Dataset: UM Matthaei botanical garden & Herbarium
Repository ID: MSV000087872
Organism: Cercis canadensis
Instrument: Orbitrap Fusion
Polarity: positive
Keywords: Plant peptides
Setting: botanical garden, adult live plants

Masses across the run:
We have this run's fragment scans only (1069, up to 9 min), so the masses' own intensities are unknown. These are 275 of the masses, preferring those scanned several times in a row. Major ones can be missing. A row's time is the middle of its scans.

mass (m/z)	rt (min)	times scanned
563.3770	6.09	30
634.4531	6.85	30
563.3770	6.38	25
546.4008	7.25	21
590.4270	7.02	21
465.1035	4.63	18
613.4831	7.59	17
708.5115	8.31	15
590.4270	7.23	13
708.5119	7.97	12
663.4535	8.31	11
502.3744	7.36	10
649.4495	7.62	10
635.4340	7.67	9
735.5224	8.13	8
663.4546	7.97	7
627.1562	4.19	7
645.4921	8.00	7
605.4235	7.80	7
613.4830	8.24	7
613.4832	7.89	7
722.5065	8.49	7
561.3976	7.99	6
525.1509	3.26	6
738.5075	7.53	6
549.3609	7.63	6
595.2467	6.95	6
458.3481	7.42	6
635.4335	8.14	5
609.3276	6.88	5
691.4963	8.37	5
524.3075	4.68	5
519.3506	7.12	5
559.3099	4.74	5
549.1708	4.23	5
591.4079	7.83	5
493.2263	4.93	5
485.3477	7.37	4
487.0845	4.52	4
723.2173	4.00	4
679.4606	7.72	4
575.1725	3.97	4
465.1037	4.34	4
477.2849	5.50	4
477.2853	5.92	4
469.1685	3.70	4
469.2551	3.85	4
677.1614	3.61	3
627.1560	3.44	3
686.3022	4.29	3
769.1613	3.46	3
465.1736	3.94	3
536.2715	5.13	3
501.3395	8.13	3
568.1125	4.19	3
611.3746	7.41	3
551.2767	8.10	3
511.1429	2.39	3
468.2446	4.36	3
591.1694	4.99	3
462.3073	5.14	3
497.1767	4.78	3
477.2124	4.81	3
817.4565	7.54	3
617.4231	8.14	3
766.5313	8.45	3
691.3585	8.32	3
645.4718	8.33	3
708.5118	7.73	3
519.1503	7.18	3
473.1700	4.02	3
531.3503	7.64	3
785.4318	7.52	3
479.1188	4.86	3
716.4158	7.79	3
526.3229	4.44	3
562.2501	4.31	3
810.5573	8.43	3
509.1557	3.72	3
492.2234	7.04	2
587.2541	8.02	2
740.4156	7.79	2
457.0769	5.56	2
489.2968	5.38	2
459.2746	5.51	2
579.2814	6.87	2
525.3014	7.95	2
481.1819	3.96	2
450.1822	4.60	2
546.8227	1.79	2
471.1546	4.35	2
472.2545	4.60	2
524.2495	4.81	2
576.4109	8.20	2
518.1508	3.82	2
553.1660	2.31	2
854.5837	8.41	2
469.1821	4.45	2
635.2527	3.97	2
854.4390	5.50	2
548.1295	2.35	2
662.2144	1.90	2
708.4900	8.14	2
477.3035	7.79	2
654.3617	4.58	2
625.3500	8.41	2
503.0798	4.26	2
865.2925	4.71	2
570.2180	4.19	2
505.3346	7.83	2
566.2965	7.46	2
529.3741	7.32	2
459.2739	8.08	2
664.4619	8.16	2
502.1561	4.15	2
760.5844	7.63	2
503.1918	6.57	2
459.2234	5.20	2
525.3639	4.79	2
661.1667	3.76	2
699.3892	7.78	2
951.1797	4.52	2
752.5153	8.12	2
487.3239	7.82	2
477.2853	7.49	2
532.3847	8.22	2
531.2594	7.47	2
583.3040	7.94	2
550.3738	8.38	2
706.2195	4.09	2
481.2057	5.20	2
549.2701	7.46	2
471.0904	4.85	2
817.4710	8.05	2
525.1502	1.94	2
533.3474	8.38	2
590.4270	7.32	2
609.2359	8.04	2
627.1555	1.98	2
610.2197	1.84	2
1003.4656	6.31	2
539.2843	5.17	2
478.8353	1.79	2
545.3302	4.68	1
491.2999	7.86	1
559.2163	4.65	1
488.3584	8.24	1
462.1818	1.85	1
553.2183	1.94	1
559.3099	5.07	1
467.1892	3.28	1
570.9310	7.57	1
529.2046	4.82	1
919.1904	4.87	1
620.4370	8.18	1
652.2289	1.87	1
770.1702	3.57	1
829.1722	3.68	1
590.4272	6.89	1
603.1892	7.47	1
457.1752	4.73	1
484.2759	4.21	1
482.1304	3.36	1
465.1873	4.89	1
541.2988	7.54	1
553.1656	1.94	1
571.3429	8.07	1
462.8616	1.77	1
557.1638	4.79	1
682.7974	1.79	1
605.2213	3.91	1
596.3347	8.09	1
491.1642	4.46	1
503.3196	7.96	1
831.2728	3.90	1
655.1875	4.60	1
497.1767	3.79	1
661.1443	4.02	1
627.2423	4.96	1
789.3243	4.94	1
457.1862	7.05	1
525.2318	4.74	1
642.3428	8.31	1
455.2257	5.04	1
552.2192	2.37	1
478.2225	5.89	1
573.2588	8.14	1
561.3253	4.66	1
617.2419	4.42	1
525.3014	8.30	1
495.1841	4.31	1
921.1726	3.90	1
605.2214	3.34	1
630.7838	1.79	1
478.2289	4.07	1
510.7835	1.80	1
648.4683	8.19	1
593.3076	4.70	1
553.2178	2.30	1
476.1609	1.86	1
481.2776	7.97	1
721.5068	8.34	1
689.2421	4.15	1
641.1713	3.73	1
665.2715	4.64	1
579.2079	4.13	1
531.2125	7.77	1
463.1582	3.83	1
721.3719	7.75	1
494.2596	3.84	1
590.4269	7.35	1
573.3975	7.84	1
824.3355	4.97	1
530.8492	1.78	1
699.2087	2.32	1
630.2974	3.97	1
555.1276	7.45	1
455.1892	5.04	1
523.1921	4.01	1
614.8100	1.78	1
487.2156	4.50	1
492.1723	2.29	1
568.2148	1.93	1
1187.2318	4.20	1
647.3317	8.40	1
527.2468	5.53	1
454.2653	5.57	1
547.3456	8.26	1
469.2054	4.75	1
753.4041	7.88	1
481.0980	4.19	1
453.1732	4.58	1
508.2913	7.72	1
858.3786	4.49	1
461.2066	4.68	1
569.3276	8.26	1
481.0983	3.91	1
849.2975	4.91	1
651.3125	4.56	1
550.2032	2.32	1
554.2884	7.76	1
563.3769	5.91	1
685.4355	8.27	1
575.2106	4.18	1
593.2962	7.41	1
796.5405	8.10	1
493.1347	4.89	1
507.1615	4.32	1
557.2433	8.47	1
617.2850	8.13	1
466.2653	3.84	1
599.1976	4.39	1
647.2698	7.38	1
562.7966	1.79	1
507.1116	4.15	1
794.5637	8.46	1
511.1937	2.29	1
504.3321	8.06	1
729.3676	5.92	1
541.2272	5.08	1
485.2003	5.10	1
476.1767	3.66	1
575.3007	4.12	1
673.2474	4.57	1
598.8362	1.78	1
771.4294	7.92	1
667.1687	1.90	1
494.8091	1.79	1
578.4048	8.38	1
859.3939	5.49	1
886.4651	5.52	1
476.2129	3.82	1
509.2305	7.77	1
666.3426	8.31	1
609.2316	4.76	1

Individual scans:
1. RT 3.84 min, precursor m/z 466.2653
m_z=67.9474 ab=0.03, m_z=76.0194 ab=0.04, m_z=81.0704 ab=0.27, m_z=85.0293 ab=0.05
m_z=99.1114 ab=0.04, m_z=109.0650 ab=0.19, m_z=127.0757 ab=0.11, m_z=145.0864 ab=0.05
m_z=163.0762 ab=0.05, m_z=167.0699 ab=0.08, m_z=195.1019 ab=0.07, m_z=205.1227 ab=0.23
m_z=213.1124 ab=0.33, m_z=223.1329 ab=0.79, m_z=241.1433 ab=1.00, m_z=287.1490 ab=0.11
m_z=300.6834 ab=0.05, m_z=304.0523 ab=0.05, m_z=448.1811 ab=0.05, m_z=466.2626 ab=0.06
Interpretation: Tentatively Atractyloside A, CC(C)(OC1OC(CO)C(O)C(O)C1O)C1CCC(O)(CO)C2CC(=O)C(C)(O)C2C1 or a related isomer (C21H36O10, [M+NH4]+). A better scan would help confirm this. Confidence 0.62.
Assigned peaks:
m/z 81.0704 C6H9+
m/z 85.0293 C4H5O2+
m/z 109.0650 C7H9O+
m/z 127.0757 C7H11O2+
m/z 145.0864 C7H13O3+
m/z 163.0762 C10H11O2+
m/z 167.0699 C9H11O3+
m/z 195.1019 C11H15O3+
m/z 205.1227 C13H17O2+
m/z 213.1124 C11H17O4+
m/z 223.1329 C13H19O3+
m/z 241.1433 C13H21O4+
m/z 287.1490 C14H23O6+
m/z 466.2626 C21H40NO10+ (precursor)
Structure candidates for C21H36O10 [M+NH4]+, most likely first:
Atractyloside A, CC(C)(OC1OC(CO)C(O)C(O)C1O)C1CCC(O)(CO)C2CC(=O)C(C)(O)C2C1 (0.15)
something else (0.85)

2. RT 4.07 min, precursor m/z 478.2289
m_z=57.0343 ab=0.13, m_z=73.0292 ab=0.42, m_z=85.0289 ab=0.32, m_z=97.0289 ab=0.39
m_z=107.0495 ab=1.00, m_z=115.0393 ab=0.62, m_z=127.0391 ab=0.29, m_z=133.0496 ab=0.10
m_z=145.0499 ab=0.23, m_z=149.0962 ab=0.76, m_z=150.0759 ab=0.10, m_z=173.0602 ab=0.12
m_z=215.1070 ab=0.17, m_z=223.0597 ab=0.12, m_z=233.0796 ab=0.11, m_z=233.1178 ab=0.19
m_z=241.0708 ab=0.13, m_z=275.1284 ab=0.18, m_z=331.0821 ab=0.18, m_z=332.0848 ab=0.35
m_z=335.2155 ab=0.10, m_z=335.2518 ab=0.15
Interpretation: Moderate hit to 4-(4-Hydroxyphenyl)-2-butanyl 6-O-[(4xi)-alpha-L-threo-pentofuranosyl]-beta-D-glucopyranoside, C1(O)C(OCC2OC(OC(C)CCc3ccc(O)cc3)C(O)C(O)C2O)OC(CO)C1O; C21H32O11 as [M+NH4]+. The formula is firmer than the structure. Class: Lipids and lipid-like molecules / Fatty Acyls.
Assigned peaks:
m/z 73.0292 C3H5O2+
m/z 85.0289 C4H5O2+
m/z 97.0289 C5H5O2+
m/z 107.0495 C7H7O+
m/z 115.0393 C5H7O3+
m/z 127.0391 C6H7O3+
m/z 133.0496 C5H9O4+
m/z 145.0499 C6H9O4+
m/z 149.0962 C10H13O+
m/z 150.0759 C5H12NO4+
m/z 173.0602 C11H9O2+
m/z 215.1070 C14H15O2+
m/z 223.0597 C11H11O5+
m/z 233.1178 C14H17O3+
m/z 241.0708 C11H13O6+

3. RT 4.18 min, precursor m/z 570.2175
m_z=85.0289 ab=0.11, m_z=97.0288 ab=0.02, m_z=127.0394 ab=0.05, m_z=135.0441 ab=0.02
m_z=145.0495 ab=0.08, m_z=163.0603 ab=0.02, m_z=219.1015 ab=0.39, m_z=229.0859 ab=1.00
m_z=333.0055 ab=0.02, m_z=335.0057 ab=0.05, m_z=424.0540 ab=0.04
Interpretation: Tentatively OCC1OC(OCC2OC(Oc3cc(O)cc(C=Cc4ccc(O)cc4)c3)C(O)C(O)C2O)C(O)C(O)C1O or a related isomer (C26H32O13, [M+NH4]+). Confidence 0.51. Class: Stilbenes.
Assigned peaks:
m/z 85.0289 C4H5O2+
m/z 127.0394 C6H7O3+
m/z 145.0495 C6H9O4+
m/z 219.1015 C13H15O3+
m/z 229.0859 C14H13O3+

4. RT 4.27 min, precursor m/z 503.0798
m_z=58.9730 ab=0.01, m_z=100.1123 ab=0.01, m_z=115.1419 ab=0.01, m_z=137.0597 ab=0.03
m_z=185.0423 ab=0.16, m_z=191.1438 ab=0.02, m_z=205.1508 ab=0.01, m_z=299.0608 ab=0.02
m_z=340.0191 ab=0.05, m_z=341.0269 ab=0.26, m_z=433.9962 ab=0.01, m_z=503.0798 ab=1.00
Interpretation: Tentatively Myricetin-3-O-galactoside, O=c1c(OC2OC(CO)C(O)C(O)C2O)c(-c2cc(O)c(O)c(O)c2)oc2cc(O)cc(O)c12 or a related isomer (C21H20O13, [M+Na]+). Confidence 0.64. Class: Flavonoids.
Assigned peaks:
m/z 137.0597 C8H9O2+
m/z 185.0423 C6H10NaO5+
m/z 299.0608 C9H15O11+
m/z 340.0191 C15H9NaO8+•
m/z 341.0269 C15H10NaO8+
m/z 503.0798 C21H20NaO13+ (precursor)

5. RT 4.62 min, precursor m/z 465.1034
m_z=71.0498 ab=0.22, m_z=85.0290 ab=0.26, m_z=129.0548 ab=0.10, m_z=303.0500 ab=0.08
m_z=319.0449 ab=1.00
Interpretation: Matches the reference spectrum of Myricitrin. Formula C21H20O12, ion [M+H]+, structure CC1OC(Oc2c(-c3cc(O)c(O)c(O)c3)oc3cc(O)cc(O)c3c2=O)C(O)C(O)C1O. A positional isomer or stereoisomer could give the same spectrum.
Assigned peaks:
m/z 71.0498 C4H7O+
m/z 85.0290 C4H5O2+
m/z 129.0548 C6H9O3+
m/z 319.0449 C15H11O8+

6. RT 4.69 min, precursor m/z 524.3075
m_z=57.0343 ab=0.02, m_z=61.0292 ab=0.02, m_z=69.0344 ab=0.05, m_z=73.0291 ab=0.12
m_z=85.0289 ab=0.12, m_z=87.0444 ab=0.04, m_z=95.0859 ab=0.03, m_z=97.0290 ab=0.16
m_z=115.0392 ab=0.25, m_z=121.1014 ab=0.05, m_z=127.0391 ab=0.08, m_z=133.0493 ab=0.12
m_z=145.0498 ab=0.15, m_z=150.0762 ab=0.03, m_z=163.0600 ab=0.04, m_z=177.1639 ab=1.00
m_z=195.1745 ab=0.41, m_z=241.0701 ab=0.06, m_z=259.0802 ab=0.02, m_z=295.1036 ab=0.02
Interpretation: [M+NH4]+ of C24H42O11; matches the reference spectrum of CC(O)C=CC1C(C)CC(OC2OC(COC3OCC(O)(CO)C3O)C(O)C(O)C2O)CC1(C)C. Regioisomers cannot be ruled out by MS2.
Assigned peaks:
m/z 85.0289 C4H5O2+
m/z 87.0444 C4H7O2+
m/z 97.0290 C5H5O2+
m/z 115.0392 C5H7O3+
m/z 121.1014 C9H13+
m/z 127.0391 C6H7O3+
m/z 133.0493 C5H9O4+
m/z 145.0498 C6H9O4+
m/z 150.0762 C5H12NO4+
m/z 163.0600 C6H11O5+
m/z 177.1639 C13H21+
m/z 195.1745 C13H23O+
m/z 241.0701 C11H13O6+
m/z 295.1036 C11H19O9+

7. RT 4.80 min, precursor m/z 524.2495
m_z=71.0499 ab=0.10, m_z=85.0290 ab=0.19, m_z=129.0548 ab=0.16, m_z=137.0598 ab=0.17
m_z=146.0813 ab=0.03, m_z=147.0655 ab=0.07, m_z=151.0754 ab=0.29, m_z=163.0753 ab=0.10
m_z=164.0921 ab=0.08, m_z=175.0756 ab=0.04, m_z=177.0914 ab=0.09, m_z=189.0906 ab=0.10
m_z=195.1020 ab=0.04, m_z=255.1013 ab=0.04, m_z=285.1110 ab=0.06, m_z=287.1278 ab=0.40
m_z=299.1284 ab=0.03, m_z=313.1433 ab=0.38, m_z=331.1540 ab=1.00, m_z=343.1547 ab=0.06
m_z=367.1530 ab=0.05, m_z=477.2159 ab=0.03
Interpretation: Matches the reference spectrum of Icariside E4. Formula C26H34O10, ion [M+NH4]+, structure COc1cc(C2Oc3c(OC)cc(CCCO)cc3C2CO)ccc1OC1OC(C)C(O)C(O)C1O. No standard was run, so an isomer is possible. Compound class: Phenylpropanoids and polyketides / 2-arylbenzofuran flavonoids.
Assigned peaks:
m/z 71.0499 C4H7O+
m/z 85.0290 C4H5O2+
m/z 129.0548 C6H9O3+
m/z 137.0598 C8H9O2+
m/z 147.0655 C6H11O4+
m/z 151.0754 C9H11O2+
m/z 163.0753 C10H11O2+
m/z 164.0921 C6H14NO4+
m/z 175.0756 C11H11O2+
m/z 177.0914 C11H13O2+
m/z 195.1020 C11H15O3+
m/z 287.1278 C17H19O4+
m/z 313.1433 C19H21O4+
m/z 331.1540 C19H23O5+
m/z 343.1547 C20H23O5+

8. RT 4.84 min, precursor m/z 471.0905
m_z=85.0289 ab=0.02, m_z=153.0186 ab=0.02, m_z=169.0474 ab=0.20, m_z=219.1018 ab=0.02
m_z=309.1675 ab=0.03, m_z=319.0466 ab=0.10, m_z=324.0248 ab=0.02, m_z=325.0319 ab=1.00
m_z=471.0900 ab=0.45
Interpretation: C21H20O11, seen as [M+Na]+. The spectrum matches quercitrin, O1C(C)C(O)C(O)C(O)C1Oc1c(-c2ccc(O)c(O)c2)oc2cc(O)cc(O)c2c1=O (MSI level 2). Isomers are not excluded. Class: Flavonoids.
Assigned peaks:
m/z 85.0289 C4H5O2+
m/z 169.0474 C6H10NaO4+
m/z 325.0319 C15H10NaO7+
m/z 471.0900 C21H20NaO11+ (precursor)

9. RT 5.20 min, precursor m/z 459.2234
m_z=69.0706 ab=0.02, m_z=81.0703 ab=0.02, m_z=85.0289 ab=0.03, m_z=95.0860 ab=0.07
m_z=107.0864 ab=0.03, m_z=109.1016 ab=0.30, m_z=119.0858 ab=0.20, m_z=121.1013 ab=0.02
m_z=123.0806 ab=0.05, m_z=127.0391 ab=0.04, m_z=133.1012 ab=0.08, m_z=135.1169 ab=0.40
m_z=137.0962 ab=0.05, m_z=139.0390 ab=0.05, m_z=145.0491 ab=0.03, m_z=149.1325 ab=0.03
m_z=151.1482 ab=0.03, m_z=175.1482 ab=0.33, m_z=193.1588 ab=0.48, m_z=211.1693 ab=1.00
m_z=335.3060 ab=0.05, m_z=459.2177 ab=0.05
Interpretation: Tentatively CC1=CC(=O)CC(C)(C)C1CCC(C)OC1OC(COC(=O)CC(=O)O)C(O)C(O)C1O or a related isomer (C22H34O10, [M+H]+). Confidence 0.70.
Assigned peaks:
m/z 95.0860 C7H11+
m/z 109.1016 C8H13+
m/z 119.0858 C9H11+
m/z 123.0806 C8H11O+
m/z 127.0391 C6H7O3+
m/z 133.1012 C10H13+
m/z 135.1169 C10H15+
m/z 137.0962 C9H13O+
m/z 139.0390 C7H7O3+
m/z 175.1482 C13H19+
m/z 193.1588 C13H21O+
m/z 211.1693 C13H23O2+

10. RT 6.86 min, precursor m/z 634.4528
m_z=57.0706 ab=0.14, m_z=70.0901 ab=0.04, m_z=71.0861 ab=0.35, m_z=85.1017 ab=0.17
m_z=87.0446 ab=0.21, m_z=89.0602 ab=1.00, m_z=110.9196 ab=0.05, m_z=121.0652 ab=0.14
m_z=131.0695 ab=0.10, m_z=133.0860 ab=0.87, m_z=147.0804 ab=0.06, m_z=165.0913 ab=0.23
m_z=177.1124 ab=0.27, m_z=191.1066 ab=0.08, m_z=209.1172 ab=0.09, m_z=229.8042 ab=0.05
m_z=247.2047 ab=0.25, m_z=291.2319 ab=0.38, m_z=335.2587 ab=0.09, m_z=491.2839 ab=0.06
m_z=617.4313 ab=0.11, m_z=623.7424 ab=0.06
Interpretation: Putatively Nonoxynol-9 (C33H60O10, [M+NH4]+): CCCCCCCCCc1ccc(OCCOCCOCCOCCOCCOCCOCCOCCOCCO)cc1. Class: Phenol ethers.
Assigned peaks:
m/z 57.0706 C4H9+ (*CCCC)
m/z 71.0861 C5H11+ (*CCCCC)
m/z 85.1017 C6H13+ (*CCCCCC)
m/z 87.0446 C4H7O2+
m/z 89.0602 C4H9O2+ (*CCOCCO)
m/z 121.0652 C8H9O+
m/z 133.0860 C6H13O3+ (*CCOCCOCCO)
m/z 147.0804 C10H11O+
m/z 165.0913 C10H13O2+
m/z 177.1124 C8H17O4+ (*CCOCCOCCOCCO)
m/z 191.1066 C12H15O2+
m/z 209.1172 C12H17O3+
m/z 291.2319 C19H31O2+ (*CCOCCOc1ccc(CCCCCCCCC)cc1)
m/z 335.2587 C21H35O3+ (*CCOCCOCCOc1ccc(CCCCCCCCC)cc1)
m/z 491.2839 C24H43O10+ (*c1ccc(OCCOCCOCCOCCOCCOCCOCCOCCOCCO)cc1)

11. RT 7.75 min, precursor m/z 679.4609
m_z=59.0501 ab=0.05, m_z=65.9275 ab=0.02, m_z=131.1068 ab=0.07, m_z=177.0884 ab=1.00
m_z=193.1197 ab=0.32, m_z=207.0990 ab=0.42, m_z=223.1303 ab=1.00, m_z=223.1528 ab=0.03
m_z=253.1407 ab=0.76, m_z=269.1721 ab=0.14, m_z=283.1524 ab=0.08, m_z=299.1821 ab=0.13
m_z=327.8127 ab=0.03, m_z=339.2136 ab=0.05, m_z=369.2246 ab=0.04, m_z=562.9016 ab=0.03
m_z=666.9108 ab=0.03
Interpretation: Likely PPG (11), CC(O)COC(C)COC(C)COC(C)COC(C)COC(C)COC(C)COC(C)COC(C)COC(C)COC(C)CO (C33H68O12, [M+Na]+). Another ion of the same compound would help confirm this. Confidence 0.74.
Assigned peaks:
m/z 59.0501 C3H7O+
m/z 131.1068 C7H15O2+
m/z 269.1721 C13H26NaO4+
m/z 299.1821 C14H28NaO5+

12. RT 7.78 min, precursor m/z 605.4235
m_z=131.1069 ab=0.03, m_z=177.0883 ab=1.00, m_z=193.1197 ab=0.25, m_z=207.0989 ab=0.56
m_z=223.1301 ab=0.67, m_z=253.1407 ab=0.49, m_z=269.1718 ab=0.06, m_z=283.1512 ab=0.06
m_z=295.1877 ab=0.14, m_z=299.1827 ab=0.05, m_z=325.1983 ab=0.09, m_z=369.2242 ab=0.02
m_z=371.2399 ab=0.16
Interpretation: [M+Na]+ of C30H62O10; probably Polidocanol, CCCCCCCCCCCCOCCOCCOCCOCCOCCOCCOCCOCCOCCO or a near isomer. Another ion of the same compound would help confirm this. Confidence 0.71.
Assigned peaks:
m/z 269.1718 C13H26NaO4+
m/z 299.1827 C14H28NaO5+
m/z 371.2399 C18H36NaO6+

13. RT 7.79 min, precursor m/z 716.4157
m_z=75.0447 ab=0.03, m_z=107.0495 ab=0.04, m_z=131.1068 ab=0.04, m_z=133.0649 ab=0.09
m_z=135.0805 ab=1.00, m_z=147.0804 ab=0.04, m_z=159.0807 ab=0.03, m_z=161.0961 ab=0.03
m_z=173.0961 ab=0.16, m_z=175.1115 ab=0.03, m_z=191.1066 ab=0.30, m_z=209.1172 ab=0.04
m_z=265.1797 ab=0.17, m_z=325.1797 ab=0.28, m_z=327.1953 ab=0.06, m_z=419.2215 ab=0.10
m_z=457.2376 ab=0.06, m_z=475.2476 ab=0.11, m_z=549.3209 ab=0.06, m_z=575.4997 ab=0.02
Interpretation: Tentatively CCCCOCC(O)COc1ccc(C(C)(C)c2ccc(OCC(O)COc3ccc(C(C)(C)c4ccc(OCC5CO5)cc4)cc3)cc2)cc1 or a related isomer (C43H54O8, [M+NH4]+). Confidence 0.51. Class: Benzene and substituted derivatives.
Assigned peaks:
m/z 133.0649 C9H9O+
m/z 135.0805 C9H11O+
m/z 147.0804 C10H11O+
m/z 173.0961 C12H13O+
m/z 191.1066 C12H15O2+
m/z 265.1797 C16H25O3+
m/z 325.1797 C21H25O3+
m/z 327.1953 C21H27O3+
m/z 419.2215 C27H31O4+
m/z 457.2376 C30H33O4+
m/z 475.2476 C30H35O5+
m/z 549.3209 C34H45O6+
Structure candidates for C43H54O8 [M+NH4]+, most likely first:
CCCCOCC(O)COc1ccc(C(C)(C)c2ccc(OCC(O)COc3ccc(C(C)(C)c4ccc(OCC5CO5)cc4)cc3)cc2)cc1 (0.37)
CC(C)COCC(O)COc1ccc(C(C)(C)c2ccc(OCC(O)COc3ccc(C(C)(C)c4ccc(OCC5CO5)cc4)cc3)cc2)cc1 (0.15)
something else (0.48)

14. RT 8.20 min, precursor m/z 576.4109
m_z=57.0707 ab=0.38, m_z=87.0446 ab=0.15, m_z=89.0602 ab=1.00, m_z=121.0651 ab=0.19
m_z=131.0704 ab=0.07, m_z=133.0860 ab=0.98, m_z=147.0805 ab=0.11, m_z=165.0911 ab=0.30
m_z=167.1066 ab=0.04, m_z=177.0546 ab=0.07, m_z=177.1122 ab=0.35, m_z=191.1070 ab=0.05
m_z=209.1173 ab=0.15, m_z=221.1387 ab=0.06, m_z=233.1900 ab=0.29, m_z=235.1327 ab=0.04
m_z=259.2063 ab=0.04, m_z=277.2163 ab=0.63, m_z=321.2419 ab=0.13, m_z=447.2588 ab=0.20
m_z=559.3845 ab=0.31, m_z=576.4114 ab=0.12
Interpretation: [M+NH4]+ of C30H54O9; best candidate, uncertain: Anapoe-X-114, CC(C)(C)CC(C)(C)c1ccc(OCCOCCOCCOCCOCCOCCOCCOCCO)cc1. Confidence 0.54.
Assigned peaks:
m/z 57.0707 C4H9+
m/z 87.0446 C4H7O2+
m/z 89.0602 C4H9O2+
m/z 121.0651 C8H9O+
m/z 131.0704 C6H11O3+
m/z 133.0860 C6H13O3+
m/z 147.0805 C10H11O+
m/z 165.0911 C10H13O2+
m/z 167.1066 C10H15O2+
m/z 177.0546 C10H9O3+
m/z 177.1122 C8H17O4+
m/z 191.1070 C12H15O2+
m/z 209.1173 C12H17O3+
m/z 221.1387 C10H21O5+
m/z 233.1900 C16H25O+
m/z 235.1327 C14H19O3+
m/z 277.2163 C18H29O2+
m/z 447.2588 C22H39O9+
m/z 559.3845 C30H55O9+ (loss of NH3)
m/z 576.4114 C30H58NO9+ (precursor)
Structure candidates for C30H54O9 [M+NH4]+, most likely first:
Anapoe-X-114, CC(C)(C)CC(C)(C)c1ccc(OCCOCCOCCOCCOCCOCCOCCOCCO)cc1 (0.54)
CCCCCCCCc1ccc(OCCOCCOCCOCCOCCOCCOCCOCCO)cc1 (0.11)
something else (0.35)

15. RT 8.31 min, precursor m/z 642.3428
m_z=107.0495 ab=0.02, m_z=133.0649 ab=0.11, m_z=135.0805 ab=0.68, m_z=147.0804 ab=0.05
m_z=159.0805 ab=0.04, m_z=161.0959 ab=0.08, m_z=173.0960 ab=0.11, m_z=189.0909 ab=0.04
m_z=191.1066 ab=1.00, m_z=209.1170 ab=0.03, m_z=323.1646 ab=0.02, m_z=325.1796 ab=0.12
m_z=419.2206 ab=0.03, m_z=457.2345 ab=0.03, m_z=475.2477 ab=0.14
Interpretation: Likely CC(C)(c1ccc(OCC(O)COc2ccc(C(C)(C)c3ccc(OCC4CO4)cc3)cc2)cc1)c1ccc(OCC2CO2)cc1 (C39H44O7, [M+NH4]+). Confidence 0.70. Class: Benzene and substituted derivatives.
Assigned peaks:
m/z 133.0649 C9H9O+
m/z 135.0805 C9H11O+
m/z 147.0804 C10H11O+
m/z 159.0805 C11H11O+
m/z 161.0959 C11H13O+
m/z 173.0960 C12H13O+
m/z 191.1066 C12H15O2+ (*C(C)(C)c1ccc(OCC2CO2)cc1)
m/z 325.1796 C21H25O3+
m/z 475.2477 C30H35O5+
Structure candidates for C39H44O7 [M+NH4]+, most likely first:
CC(C)(c1ccc(OCC(O)COc2ccc(C(C)(C)c3ccc(OCC4CO4)cc3)cc2)cc1)c1ccc(OCC2CO2)cc1 (0.70)
something else (0.30)

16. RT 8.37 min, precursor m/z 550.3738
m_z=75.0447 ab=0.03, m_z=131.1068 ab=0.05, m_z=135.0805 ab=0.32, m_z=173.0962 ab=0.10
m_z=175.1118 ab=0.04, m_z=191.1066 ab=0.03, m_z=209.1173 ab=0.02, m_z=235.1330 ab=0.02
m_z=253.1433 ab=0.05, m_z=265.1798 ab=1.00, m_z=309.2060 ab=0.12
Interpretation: [M+NH4]+ of C31H48O7; best candidate, uncertain: CCCCOCCOCC(O)COc1ccc(C(C)(C)c2ccc(OCC(O)COCCCC)cc2)cc1. Confidence 0.65.
Assigned peaks:
m/z 131.1068 C7H15O2+
m/z 135.0805 C9H11O+
m/z 173.0962 C12H13O+
m/z 253.1433 C14H21O4+
m/z 265.1798 C16H25O3+
m/z 309.2060 C18H29O4+
Structure candidates for C31H48O7 [M+NH4]+, most likely first:
CCCCOCCOCC(O)COc1ccc(C(C)(C)c2ccc(OCC(O)COCCCC)cc2)cc1 (0.65)
CC(C)COCCOCC(O)COc1ccc(C(C)(C)c2ccc(OCC(O)COCC(C)C)cc2)cc1 (in silico) (0.03)
something else (0.32)

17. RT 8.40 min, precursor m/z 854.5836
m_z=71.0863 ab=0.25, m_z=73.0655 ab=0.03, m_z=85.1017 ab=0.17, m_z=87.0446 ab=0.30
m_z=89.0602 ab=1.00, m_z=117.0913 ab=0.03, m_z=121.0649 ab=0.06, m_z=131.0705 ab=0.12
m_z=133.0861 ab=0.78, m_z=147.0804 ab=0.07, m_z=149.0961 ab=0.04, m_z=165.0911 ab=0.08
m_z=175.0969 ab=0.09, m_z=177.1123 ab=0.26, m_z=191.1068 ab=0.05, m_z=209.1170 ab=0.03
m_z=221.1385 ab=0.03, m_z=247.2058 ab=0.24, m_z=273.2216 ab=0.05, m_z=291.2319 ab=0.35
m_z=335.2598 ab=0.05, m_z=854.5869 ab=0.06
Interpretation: Tentatively CCCCCCCCCc1ccc(OCCOCCOCCOCCOCCOCCOCCOCCOCCOCCOCCOCCOCCOCCO)cc1 or a related isomer (C43H80O15, [M+NH4]+). Confidence 0.52. Class: Phenol ethers.
Assigned peaks:
m/z 71.0863 C5H11+
m/z 85.1017 C6H13+
m/z 87.0446 C4H7O2+
m/z 89.0602 C4H9O2+
m/z 121.0649 C8H9O+
m/z 131.0705 C6H11O3+
m/z 133.0861 C6H13O3+
m/z 147.0804 C10H11O+
m/z 165.0911 C10H13O2+
m/z 175.0969 C8H15O4+
m/z 177.1123 C8H17O4+
m/z 191.1068 C12H15O2+
m/z 247.2058 C17H27O+
m/z 273.2216 C19H29O+
m/z 291.2319 C19H31O2+
m/z 335.2598 C21H35O3+
m/z 854.5869 C43H84NO15+ (precursor)
Structure candidates for C43H80O15 [M+NH4]+, most likely first:
CCCCCCCCCc1ccc(OCCOCCOCCOCCOCCOCCOCCOCCOCCOCCOCCOCCOCCOCCO)cc1 (0.33)
CCC(C)CCC(CC)c1ccc(OCCOCCOCCOCCOCCOCCOCCOCCOCCOCCOCCOCCOCCOCCO)cc1 (0.06)
CCCCCCC(C)(C)c1ccc(OCCOCCOCCOCCOCCOCCOCCOCCOCCOCCOCCOCCOCCOCCO)cc1 (0.04)
something else (0.57)

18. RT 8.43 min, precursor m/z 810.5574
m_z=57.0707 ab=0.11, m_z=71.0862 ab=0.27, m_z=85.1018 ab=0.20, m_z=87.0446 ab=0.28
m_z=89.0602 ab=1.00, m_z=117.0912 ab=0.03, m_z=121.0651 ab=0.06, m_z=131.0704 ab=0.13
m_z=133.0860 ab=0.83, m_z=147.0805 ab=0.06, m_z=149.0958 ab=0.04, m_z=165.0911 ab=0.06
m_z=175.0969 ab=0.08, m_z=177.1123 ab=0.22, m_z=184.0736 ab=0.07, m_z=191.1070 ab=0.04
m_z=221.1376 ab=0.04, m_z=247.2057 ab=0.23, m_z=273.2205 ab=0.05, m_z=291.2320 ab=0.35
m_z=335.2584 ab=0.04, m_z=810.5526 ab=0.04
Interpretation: Tentatively CCCCCCCCCc1ccc(OCCOCCOCCOCCOCCOCCOCCOCCOCCOCCOCCOCCOCCO)cc1 or a related isomer (C41H76O14, [M+NH4]+). Confidence 0.52.
Assigned peaks:
m/z 57.0707 C4H9+
m/z 71.0862 C5H11+
m/z 85.1018 C6H13+
m/z 87.0446 C4H7O2+
m/z 89.0602 C4H9O2+
m/z 121.0651 C8H9O+
m/z 131.0704 C6H11O3+
m/z 133.0860 C6H13O3+
m/z 147.0805 C10H11O+
m/z 165.0911 C10H13O2+
m/z 175.0969 C8H15O4+
m/z 177.1123 C8H17O4+
m/z 247.2057 C17H27O+
m/z 273.2205 C19H29O+
m/z 291.2320 C19H31O2+
m/z 335.2584 C21H35O3+
m/z 810.5526 C41H80NO14+ (precursor)
Structure candidates for C41H76O14 [M+NH4]+, most likely first:
CCCCCCCCCc1ccc(OCCOCCOCCOCCOCCOCCOCCOCCOCCOCCOCCOCCOCCO)cc1 (0.23)
CCCCCCC(C)(C)c1ccc(OCCOCCOCCOCCOCCOCCOCCOCCOCCOCCOCCOCCOCCO)cc1 (0.05)
CCC(C)CCC(CC)c1ccc(OCCOCCOCCOCCOCCOCCOCCOCCOCCOCCOCCOCCOCCO)cc1 (0.05)
CCCCCC(C)(CC)c1ccc(OCCOCCOCCOCCOCCOCCOCCOCCOCCOCCOCCOCCOCCO)cc1 (0.03)
something else (0.64)

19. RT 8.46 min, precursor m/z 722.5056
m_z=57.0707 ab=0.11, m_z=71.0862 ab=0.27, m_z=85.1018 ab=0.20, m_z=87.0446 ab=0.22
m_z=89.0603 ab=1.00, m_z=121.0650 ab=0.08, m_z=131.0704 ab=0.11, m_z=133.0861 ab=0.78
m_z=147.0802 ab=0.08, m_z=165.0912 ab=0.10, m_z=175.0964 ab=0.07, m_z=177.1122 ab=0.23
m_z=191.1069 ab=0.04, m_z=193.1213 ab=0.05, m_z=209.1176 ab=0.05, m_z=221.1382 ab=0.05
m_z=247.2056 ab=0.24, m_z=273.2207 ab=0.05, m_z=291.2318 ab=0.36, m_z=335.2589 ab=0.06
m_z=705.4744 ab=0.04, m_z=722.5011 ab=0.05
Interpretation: Tentatively CCCCCCCCCc1ccc(OCCOCCOCCOCCOCCOCCOCCOCCOCCOCCOCCO)cc1 or a related isomer (C37H68O12, [M+NH4]+). Confidence 0.52. Class: Phenol ethers.
Assigned peaks:
m/z 57.0707 C4H9+
m/z 71.0862 C5H11+
m/z 85.1018 C6H13+
m/z 87.0446 C4H7O2+
m/z 89.0603 C4H9O2+
m/z 121.0650 C8H9O+
m/z 131.0704 C6H11O3+
m/z 133.0861 C6H13O3+
m/z 147.0802 C10H11O+
m/z 165.0912 C10H13O2+
m/z 175.0964 C8H15O4+
m/z 177.1122 C8H17O4+
m/z 191.1069 C12H15O2+
m/z 209.1176 C12H17O3+
m/z 221.1382 C10H21O5+
m/z 247.2056 C17H27O+
m/z 273.2207 C19H29O+
m/z 291.2318 C19H31O2+
m/z 335.2589 C21H35O3+
m/z 722.5011 C37H72NO12+ (precursor)
Structure candidates for C37H68O12 [M+NH4]+, most likely first:
CCCCCCCCCc1ccc(OCCOCCOCCOCCOCCOCCOCCOCCOCCOCCOCCO)cc1 (0.37)
CCCCCCC(C)(C)c1ccc(OCCOCCOCCOCCOCCOCCOCCOCCOCCOCCOCCO)cc1 (0.11)
CCC(C)CCC(CC)c1ccc(OCCOCCOCCOCCOCCOCCOCCOCCOCCOCCOCCO)cc1 (0.06)
something else (0.46)

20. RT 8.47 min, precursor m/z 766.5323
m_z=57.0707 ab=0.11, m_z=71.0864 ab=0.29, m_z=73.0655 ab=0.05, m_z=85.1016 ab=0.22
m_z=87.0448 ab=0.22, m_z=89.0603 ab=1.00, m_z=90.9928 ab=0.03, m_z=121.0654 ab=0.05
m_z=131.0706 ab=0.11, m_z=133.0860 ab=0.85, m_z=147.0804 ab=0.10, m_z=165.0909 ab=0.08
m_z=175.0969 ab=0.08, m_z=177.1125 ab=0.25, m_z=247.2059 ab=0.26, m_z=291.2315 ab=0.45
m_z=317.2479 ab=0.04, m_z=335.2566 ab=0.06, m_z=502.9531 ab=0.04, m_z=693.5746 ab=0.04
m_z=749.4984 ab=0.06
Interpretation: Tentatively CCCCCCCCCc1ccc(OCCOCCOCCOCCOCCOCCOCCOCCOCCOCCOCCOCCO)cc1 or a related isomer (C39H72O13, [M+NH4]+). Confidence 0.53. Class: Phenol ethers.
Assigned peaks:
m/z 57.0707 C4H9+
m/z 71.0864 C5H11+
m/z 73.0655 C4H9O+
m/z 85.1016 C6H13+
m/z 87.0448 C4H7O2+
m/z 89.0603 C4H9O2+
m/z 121.0654 C8H9O+
m/z 131.0706 C6H11O3+
m/z 133.0860 C6H13O3+
m/z 147.0804 C10H11O+
m/z 165.0909 C10H13O2+
m/z 175.0969 C8H15O4+
m/z 177.1125 C8H17O4+
m/z 247.2059 C17H27O+
m/z 291.2315 C19H31O2+
Structure candidates for C39H72O13 [M+NH4]+, most likely first:
CCCCCCCCCc1ccc(OCCOCCOCCOCCOCCOCCOCCOCCOCCOCCOCCOCCO)cc1 (0.34)
CCCCCCC(C)(C)c1ccc(OCCOCCOCCOCCOCCOCCOCCOCCOCCOCCOCCOCCO)cc1 (0.10)
CCC(C)CCC(CC)c1ccc(OCCOCCOCCOCCOCCOCCOCCOCCOCCOCCOCCOCCO)cc1 (0.06)
CCCCC(CCCC)c1ccc(OCCOCCOCCOCCOCCOCCOCCOCCOCCOCCOCCOCCO)cc1 (0.03)
something else (0.47)

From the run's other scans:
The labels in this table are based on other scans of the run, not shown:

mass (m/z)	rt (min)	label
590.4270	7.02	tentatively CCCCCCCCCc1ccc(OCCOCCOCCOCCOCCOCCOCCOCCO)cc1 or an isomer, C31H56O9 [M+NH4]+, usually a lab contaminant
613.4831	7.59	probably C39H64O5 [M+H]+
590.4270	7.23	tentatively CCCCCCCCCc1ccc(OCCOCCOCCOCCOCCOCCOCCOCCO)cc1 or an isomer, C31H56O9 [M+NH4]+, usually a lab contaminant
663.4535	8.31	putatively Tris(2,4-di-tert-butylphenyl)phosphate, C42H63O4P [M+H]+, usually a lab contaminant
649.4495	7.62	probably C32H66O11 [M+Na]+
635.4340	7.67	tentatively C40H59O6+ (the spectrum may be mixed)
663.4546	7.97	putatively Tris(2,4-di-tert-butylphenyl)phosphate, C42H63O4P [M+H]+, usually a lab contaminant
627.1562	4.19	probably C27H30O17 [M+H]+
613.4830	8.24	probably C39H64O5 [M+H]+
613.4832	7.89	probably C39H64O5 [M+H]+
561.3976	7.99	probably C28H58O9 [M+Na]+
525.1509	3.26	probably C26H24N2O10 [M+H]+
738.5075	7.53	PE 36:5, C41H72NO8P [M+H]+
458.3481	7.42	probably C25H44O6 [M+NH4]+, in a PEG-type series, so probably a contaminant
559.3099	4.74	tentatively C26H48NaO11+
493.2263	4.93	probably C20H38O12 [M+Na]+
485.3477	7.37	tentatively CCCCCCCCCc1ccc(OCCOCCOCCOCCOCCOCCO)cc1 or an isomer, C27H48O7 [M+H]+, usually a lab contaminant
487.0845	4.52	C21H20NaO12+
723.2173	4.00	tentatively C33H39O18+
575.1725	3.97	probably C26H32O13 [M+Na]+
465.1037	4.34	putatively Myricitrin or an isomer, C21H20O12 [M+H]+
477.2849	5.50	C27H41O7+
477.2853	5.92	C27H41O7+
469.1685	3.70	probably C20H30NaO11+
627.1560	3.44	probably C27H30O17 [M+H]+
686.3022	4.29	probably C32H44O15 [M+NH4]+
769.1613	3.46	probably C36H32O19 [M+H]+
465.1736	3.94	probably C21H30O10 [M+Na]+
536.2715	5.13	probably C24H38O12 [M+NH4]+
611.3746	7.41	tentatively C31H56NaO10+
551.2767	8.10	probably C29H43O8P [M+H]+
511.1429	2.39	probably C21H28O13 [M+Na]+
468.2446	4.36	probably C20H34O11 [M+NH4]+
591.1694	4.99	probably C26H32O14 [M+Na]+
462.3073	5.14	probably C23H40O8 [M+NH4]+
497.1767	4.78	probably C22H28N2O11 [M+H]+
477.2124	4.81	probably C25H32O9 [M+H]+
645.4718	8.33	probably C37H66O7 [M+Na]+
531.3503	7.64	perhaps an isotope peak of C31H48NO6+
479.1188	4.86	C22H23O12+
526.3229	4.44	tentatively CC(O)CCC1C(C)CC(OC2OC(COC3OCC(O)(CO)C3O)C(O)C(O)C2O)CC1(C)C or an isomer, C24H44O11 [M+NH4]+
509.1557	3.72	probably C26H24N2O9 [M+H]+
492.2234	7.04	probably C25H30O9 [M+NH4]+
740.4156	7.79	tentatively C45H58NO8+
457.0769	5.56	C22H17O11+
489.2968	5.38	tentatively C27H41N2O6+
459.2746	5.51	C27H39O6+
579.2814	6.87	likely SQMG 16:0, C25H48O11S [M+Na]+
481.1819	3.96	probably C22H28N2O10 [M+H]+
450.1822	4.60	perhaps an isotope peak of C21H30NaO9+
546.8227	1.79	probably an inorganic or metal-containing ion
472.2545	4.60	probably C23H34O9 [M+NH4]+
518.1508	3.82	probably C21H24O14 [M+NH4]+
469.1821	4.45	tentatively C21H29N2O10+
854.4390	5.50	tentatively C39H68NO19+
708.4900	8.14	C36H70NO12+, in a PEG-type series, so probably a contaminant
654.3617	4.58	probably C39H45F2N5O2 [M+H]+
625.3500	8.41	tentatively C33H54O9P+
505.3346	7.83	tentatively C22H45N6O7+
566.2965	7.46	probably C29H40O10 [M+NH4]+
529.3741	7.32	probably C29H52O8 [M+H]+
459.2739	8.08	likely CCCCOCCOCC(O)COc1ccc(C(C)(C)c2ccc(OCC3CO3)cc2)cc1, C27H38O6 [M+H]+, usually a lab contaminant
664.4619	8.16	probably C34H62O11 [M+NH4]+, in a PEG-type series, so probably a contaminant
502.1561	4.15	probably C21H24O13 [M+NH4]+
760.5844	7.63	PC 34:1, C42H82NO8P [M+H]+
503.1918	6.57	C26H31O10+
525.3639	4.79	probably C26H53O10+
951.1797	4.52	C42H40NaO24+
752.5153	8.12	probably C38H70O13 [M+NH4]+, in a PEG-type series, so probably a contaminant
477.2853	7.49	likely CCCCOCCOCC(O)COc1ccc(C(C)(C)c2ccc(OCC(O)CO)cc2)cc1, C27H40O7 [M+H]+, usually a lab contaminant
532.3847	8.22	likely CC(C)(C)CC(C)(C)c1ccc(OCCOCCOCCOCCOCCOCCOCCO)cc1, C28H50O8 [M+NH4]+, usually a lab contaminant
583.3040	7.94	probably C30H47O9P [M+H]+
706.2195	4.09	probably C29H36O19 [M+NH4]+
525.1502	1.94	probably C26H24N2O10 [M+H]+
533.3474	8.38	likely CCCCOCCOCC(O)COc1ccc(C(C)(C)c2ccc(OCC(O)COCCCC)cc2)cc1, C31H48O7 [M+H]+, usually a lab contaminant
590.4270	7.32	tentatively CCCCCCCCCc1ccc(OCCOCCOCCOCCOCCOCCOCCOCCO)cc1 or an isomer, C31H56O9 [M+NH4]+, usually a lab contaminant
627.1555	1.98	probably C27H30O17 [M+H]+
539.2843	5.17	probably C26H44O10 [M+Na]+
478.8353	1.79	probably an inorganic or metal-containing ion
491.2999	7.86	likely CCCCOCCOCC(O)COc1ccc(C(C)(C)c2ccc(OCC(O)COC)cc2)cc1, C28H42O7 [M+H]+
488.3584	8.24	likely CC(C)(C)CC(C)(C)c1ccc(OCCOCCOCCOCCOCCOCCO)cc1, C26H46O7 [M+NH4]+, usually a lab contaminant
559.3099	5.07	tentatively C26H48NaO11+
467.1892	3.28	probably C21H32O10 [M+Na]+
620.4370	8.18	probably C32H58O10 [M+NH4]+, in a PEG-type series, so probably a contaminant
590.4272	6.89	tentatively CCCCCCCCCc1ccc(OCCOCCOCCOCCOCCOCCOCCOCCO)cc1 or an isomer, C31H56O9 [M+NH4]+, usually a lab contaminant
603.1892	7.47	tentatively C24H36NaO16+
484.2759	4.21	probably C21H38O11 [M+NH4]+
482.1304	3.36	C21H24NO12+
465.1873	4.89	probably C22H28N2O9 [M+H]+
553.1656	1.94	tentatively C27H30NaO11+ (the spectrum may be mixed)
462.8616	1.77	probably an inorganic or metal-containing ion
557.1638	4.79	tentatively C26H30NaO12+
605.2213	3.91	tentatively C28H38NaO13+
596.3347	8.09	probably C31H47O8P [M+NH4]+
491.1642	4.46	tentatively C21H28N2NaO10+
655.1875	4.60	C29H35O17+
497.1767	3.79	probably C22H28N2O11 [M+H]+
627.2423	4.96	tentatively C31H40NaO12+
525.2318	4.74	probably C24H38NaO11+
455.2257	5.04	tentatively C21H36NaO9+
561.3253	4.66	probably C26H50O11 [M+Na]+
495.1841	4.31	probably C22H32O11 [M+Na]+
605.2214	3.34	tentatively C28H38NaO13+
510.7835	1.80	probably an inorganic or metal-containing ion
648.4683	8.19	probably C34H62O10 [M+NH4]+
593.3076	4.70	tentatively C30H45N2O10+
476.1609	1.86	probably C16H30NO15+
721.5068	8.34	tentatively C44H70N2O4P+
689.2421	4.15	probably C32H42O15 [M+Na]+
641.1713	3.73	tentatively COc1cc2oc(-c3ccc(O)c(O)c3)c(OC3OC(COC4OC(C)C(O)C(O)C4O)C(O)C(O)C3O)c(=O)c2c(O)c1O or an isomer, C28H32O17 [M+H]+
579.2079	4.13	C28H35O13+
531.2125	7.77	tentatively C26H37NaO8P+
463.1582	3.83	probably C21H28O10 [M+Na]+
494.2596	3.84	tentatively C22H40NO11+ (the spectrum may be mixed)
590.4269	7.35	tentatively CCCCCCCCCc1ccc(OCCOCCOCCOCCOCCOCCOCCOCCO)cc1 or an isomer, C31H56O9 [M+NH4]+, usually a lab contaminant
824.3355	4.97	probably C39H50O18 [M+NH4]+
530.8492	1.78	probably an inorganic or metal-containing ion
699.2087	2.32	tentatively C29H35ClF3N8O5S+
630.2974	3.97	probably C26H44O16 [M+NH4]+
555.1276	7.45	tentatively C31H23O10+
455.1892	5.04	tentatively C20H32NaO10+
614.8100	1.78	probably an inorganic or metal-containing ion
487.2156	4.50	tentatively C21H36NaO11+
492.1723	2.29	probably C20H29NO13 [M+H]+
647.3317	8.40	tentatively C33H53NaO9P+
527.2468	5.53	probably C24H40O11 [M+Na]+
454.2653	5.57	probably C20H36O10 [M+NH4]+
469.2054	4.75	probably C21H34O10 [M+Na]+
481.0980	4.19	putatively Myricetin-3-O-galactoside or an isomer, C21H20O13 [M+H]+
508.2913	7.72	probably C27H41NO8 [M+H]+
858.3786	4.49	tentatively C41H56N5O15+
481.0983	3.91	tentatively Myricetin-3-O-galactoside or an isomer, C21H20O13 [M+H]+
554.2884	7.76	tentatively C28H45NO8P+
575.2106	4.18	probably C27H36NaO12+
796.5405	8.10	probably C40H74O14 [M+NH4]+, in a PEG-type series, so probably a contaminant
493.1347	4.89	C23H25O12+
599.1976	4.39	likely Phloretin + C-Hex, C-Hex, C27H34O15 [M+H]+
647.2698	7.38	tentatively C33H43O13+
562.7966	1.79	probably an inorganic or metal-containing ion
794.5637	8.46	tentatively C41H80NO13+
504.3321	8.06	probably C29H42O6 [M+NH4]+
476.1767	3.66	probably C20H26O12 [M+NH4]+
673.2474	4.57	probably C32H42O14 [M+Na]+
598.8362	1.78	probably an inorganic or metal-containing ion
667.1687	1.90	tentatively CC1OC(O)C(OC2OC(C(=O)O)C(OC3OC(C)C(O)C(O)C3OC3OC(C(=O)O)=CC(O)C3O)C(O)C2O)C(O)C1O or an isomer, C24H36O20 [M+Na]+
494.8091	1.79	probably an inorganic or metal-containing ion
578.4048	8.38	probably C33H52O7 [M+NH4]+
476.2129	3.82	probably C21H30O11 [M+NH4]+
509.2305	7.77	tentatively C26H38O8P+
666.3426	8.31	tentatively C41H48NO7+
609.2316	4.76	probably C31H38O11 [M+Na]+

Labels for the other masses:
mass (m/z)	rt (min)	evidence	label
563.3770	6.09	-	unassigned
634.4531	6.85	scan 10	putatively Nonoxynol-9, C33H60O10 [M+NH4]+, usually a lab contaminant
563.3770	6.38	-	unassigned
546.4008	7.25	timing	probably [M+NH4]+ of the molecule that gives 529.3741 (C29H52O8)
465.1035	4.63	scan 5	putatively Myricitrin or an isomer, C21H20O12 [M+H]+
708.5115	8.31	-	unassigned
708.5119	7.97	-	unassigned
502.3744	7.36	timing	probably [M+NH4]+ of the molecule that gives 485.3477 (tentatively CCCCCCCCCc1ccc(OCCOCCOCCOCCOCCOCCO)cc1 or an isomer), usually a lab contaminant
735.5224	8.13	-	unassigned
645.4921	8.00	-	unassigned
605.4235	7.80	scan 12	likely Polidocanol or an isomer, C30H62O10 [M+Na]+, usually a lab contaminant
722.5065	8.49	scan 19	tentatively CCCCCCCCCc1ccc(OCCOCCOCCOCCOCCOCCOCCOCCOCCOCCOCCO)cc1 or an isomer, C37H68O12 [M+NH4]+, usually a lab contaminant
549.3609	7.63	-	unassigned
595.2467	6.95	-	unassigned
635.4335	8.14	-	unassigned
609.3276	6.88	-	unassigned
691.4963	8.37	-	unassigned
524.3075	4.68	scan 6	putatively CC(O)C=CC1C(C)CC(OC2OC(COC3OCC(O)(CO)C3O)C(O)C(O)C2O)CC1(C)C or an isomer, C24H42O11 [M+NH4]+
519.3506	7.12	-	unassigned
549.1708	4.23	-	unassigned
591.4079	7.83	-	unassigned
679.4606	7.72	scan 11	likely PPG (11), C33H68O12 [M+Na]+, usually a lab contaminant
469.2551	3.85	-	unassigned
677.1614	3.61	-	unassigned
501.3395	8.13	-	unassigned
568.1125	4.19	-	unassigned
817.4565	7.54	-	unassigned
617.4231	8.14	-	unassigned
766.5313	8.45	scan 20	tentatively CCCCCCCCCc1ccc(OCCOCCOCCOCCOCCOCCOCCOCCOCCOCCOCCOCCO)cc1 or an isomer, C39H72O13 [M+NH4]+, usually a lab contaminant
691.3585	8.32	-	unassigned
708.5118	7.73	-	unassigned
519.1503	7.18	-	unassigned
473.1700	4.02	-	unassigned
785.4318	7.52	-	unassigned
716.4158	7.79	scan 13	tentatively CCCCOCC(O)COc1ccc(C(C)(C)c2ccc(OCC(O)COc3ccc(C(C)(C)c4ccc(OCC5CO5)cc4)cc3)cc2)cc1 or an isomer, C43H54O8 [M+NH4]+
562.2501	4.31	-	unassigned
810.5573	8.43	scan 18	tentatively CCCCCCCCCc1ccc(OCCOCCOCCOCCOCCOCCOCCOCCOCCOCCOCCOCCOCCO)cc1 or an isomer, C41H76O14 [M+NH4]+, usually a lab contaminant
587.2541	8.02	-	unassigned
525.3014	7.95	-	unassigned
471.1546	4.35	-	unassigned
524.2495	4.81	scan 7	putatively Icariside E4 or an isomer, C26H34O10 [M+NH4]+
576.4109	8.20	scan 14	tentatively Anapoe-X-114, C30H54O9 [M+NH4]+, usually a lab contaminant
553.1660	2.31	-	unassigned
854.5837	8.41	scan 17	tentatively CCCCCCCCCc1ccc(OCCOCCOCCOCCOCCOCCOCCOCCOCCOCCOCCOCCOCCOCCO)cc1 or an isomer, C43H80O15 [M+NH4]+, usually a lab contaminant
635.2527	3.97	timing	probably [M+Na]+ of the molecule that gives 630.2974 (C26H44O16)
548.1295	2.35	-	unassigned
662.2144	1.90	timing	probably [M+NH4]+ of the molecule that gives 667.1687 (C24H36O20)
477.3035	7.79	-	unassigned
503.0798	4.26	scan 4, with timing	probably [M+Na]+ of the molecule that gives 481.0980 (putatively Myricetin-3-O-galactoside or an isomer)
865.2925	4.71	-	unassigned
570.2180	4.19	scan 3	tentatively OCC1OC(OCC2OC(Oc3cc(O)cc(C=Cc4ccc(O)cc4)c3)C(O)C(O)C2O)C(O)C(O)C1O or an isomer, C26H32O13 [M+NH4]+
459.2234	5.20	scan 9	tentatively CC1=CC(=O)CC(C)(C)C1CCC(C)OC1OC(COC(=O)CC(=O)O)C(O)C(O)C1O or an isomer, C22H34O10 [M+H]+
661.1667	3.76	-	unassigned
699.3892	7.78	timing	probably [M+H]+ of the molecule that gives 716.4158 (C43H54O8)
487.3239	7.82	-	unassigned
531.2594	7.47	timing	probably [M+H-H2O]+ of the molecule that gives 566.2965 (C29H40O10)
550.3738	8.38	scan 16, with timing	probably [M+NH4]+ of the molecule that gives 533.3474 (C31H48O7), usually a lab contaminant
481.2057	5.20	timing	probably [M+Na]+ of the molecule that gives 459.2234 (C22H34O10)
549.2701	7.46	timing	probably [M+H]+ of the molecule that gives 566.2965 (C29H40O10)
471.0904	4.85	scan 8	putatively quercitrin or an isomer, C21H20O11 [M+Na]+
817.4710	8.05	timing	probably [M+K]+ of the molecule that gives 796.5405 (C40H74O14), in a PEG-type series, so probably a contaminant
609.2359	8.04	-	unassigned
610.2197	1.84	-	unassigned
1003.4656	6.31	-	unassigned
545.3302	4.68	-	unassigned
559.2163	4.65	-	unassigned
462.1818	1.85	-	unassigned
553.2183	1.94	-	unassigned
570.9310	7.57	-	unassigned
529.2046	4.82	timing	probably [M+Na]+ of the molecule that gives 524.2495 (putatively Icariside E4 or an isomer)
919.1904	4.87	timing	probably [2M+Na]+ of the molecule that gives 471.0904 (putatively quercitrin or an isomer)
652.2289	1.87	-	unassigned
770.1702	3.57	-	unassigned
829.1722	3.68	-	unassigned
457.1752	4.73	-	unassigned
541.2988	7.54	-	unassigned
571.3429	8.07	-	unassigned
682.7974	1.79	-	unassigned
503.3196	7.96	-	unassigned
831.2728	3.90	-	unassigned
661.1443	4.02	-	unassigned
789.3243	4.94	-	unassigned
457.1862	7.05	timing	probably [M+H-H2O]+ of the molecule that gives 492.2234 (C25H30O9)
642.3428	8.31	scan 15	likely CC(C)(c1ccc(OCC(O)COc2ccc(C(C)(C)c3ccc(OCC4CO4)cc3)cc2)cc1)c1ccc(OCC2CO2)cc1, C39H44O7 [M+NH4]+, usually a lab contaminant
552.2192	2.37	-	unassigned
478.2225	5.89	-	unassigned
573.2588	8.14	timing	probably [M+Na]+ of the molecule that gives 551.2767 (C29H43O8P)
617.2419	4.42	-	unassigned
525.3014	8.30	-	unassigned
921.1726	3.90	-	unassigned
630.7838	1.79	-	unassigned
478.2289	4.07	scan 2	tentatively 4-(4-Hydroxyphenyl)-2-butanyl 6-O-[(4xi)-alpha-L-threo-pentofuranosyl]-beta-D-glucopyranoside or an isomer, C21H32O11 [M+NH4]+
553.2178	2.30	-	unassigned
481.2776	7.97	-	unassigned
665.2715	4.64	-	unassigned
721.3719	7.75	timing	probably [M+Na]+ of the molecule that gives 716.4158 (C43H54O8)
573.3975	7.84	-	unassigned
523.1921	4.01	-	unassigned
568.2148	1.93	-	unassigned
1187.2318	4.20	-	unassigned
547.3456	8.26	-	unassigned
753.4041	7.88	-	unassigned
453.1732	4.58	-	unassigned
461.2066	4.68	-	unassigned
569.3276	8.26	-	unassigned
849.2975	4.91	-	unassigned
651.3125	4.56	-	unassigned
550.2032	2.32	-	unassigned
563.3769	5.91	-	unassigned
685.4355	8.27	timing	probably [M+Na]+ of the molecule that gives 663.4535 (putatively Tris(2,4-di-tert-butylphenyl)phosphate), usually a lab contaminant
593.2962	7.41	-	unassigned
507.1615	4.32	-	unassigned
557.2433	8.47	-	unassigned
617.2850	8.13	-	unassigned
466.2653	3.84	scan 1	tentatively Atractyloside A or an isomer, C21H36O10 [M+NH4]+
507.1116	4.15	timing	probably [M+Na]+ of the molecule that gives 502.1561 (C21H24O13)
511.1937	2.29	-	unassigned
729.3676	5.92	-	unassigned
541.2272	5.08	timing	probably [M+Na]+ of the molecule that gives 536.2715 (C24H38O12)
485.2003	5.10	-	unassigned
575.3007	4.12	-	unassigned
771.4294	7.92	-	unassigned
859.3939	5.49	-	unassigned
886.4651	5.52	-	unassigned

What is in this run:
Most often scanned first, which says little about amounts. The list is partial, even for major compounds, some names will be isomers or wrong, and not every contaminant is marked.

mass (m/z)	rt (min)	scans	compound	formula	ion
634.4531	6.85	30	putatively Nonoxynol-9, usually a lab contaminant	C33H60O10	[M+NH4]+
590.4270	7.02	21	tentatively CCCCCCCCCc1ccc(OCCOCCOCCOCCOCCOCCOCCOCCO)cc1 or an isomer, usually a lab contaminant	C31H56O9	[M+NH4]+
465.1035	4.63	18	putatively Myricitrin or an isomer	C21H20O12	[M+H]+
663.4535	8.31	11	putatively Tris(2,4-di-tert-butylphenyl)phosphate, usually a lab contaminant	C42H63O4P	[M+H]+
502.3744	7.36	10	tentatively CCCCCCCCCc1ccc(OCCOCCOCCOCCOCCOCCO)cc1 or an isomer, usually a lab contaminant	C27H48O7	probably [M+NH4]+
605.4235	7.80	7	likely Polidocanol or an isomer, usually a lab contaminant	C30H62O10	[M+Na]+
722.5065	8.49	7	tentatively CCCCCCCCCc1ccc(OCCOCCOCCOCCOCCOCCOCCOCCOCCOCCOCCO)cc1 or an isomer, usually a lab contaminant	C37H68O12	[M+NH4]+
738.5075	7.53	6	PE 36:5	C41H72NO8P	[M+H]+
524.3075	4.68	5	putatively CC(O)C=CC1C(C)CC(OC2OC(COC3OCC(O)(CO)C3O)C(O)C(O)C2O)CC1(C)C or an isomer	C24H42O11	[M+NH4]+
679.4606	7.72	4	likely PPG (11), usually a lab contaminant	C33H68O12	[M+Na]+
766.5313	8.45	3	tentatively CCCCCCCCCc1ccc(OCCOCCOCCOCCOCCOCCOCCOCCOCCOCCOCCOCCO)cc1 or an isomer, usually a lab contaminant	C39H72O13	[M+NH4]+
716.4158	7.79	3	tentatively CCCCOCC(O)COc1ccc(C(C)(C)c2ccc(OCC(O)COc3ccc(C(C)(C)c4ccc(OCC5CO5)cc4)cc3)cc2)cc1 or an isomer	C43H54O8	[M+NH4]+
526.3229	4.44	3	tentatively CC(O)CCC1C(C)CC(OC2OC(COC3OCC(O)(CO)C3O)C(O)C(O)C2O)CC1(C)C or an isomer	C24H44O11	[M+NH4]+
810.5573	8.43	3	tentatively CCCCCCCCCc1ccc(OCCOCCOCCOCCOCCOCCOCCOCCOCCOCCOCCOCCOCCO)cc1 or an isomer, usually a lab contaminant	C41H76O14	[M+NH4]+
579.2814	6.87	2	likely SQMG 16:0	C25H48O11S	[M+Na]+
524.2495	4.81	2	putatively Icariside E4 or an isomer	C26H34O10	[M+NH4]+
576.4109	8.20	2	tentatively Anapoe-X-114, usually a lab contaminant	C30H54O9	[M+NH4]+
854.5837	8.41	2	tentatively CCCCCCCCCc1ccc(OCCOCCOCCOCCOCCOCCOCCOCCOCCOCCOCCOCCOCCOCCO)cc1 or an isomer, usually a lab contaminant	C43H80O15	[M+NH4]+
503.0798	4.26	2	putatively Myricetin-3-O-galactoside or an isomer	C21H20O13	probably [M+Na]+
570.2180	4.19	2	tentatively OCC1OC(OCC2OC(Oc3cc(O)cc(C=Cc4ccc(O)cc4)c3)C(O)C(O)C2O)C(O)C(O)C1O or an isomer	C26H32O13	[M+NH4]+
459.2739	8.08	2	likely CCCCOCCOCC(O)COc1ccc(C(C)(C)c2ccc(OCC3CO3)cc2)cc1, usually a lab contaminant	C27H38O6	[M+H]+
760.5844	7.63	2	PC 34:1	C42H82NO8P	[M+H]+
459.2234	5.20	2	tentatively CC1=CC(=O)CC(C)(C)C1CCC(C)OC1OC(COC(=O)CC(=O)O)C(O)C(O)C1O or an isomer	C22H34O10	[M+H]+
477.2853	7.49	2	likely CCCCOCCOCC(O)COc1ccc(C(C)(C)c2ccc(OCC(O)CO)cc2)cc1, usually a lab contaminant	C27H40O7	[M+H]+
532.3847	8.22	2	likely CC(C)(C)CC(C)(C)c1ccc(OCCOCCOCCOCCOCCOCCOCCO)cc1, usually a lab contaminant	C28H50O8	[M+NH4]+
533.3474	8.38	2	likely CCCCOCCOCC(O)COc1ccc(C(C)(C)c2ccc(OCC(O)COCCCC)cc2)cc1, usually a lab contaminant	C31H48O7	[M+H]+
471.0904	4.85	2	putatively quercitrin or an isomer	C21H20O11	[M+Na]+
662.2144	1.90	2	tentatively CC1OC(O)C(OC2OC(C(=O)O)C(OC3OC(C)C(O)C(O)C3OC3OC(C(=O)O)=CC(O)C3O)C(O)C2O)C(O)C1O or an isomer	C24H36O20	probably [M+NH4]+
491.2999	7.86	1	likely CCCCOCCOCC(O)COc1ccc(C(C)(C)c2ccc(OCC(O)COC)cc2)cc1	C28H42O7	[M+H]+
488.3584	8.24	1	likely CC(C)(C)CC(C)(C)c1ccc(OCCOCCOCCOCCOCCOCCO)cc1, usually a lab contaminant	C26H46O7	[M+NH4]+
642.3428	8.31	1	likely CC(C)(c1ccc(OCC(O)COc2ccc(C(C)(C)c3ccc(OCC4CO4)cc3)cc2)cc1)c1ccc(OCC2CO2)cc1, usually a lab contaminant	C39H44O7	[M+NH4]+
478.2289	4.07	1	tentatively 4-(4-Hydroxyphenyl)-2-butanyl 6-O-[(4xi)-alpha-L-threo-pentofuranosyl]-beta-D-glucopyranoside or an isomer	C21H32O11	[M+NH4]+
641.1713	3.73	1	tentatively COc1cc2oc(-c3ccc(O)c(O)c3)c(OC3OC(COC4OC(C)C(O)C(O)C4O)C(O)C(O)C3O)c(=O)c2c(O)c1O or an isomer	C28H32O17	[M+H]+
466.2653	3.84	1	tentatively Atractyloside A or an isomer	C21H36O10	[M+NH4]+
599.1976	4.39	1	likely Phloretin + C-Hex, C-Hex	C27H34O15	[M+H]+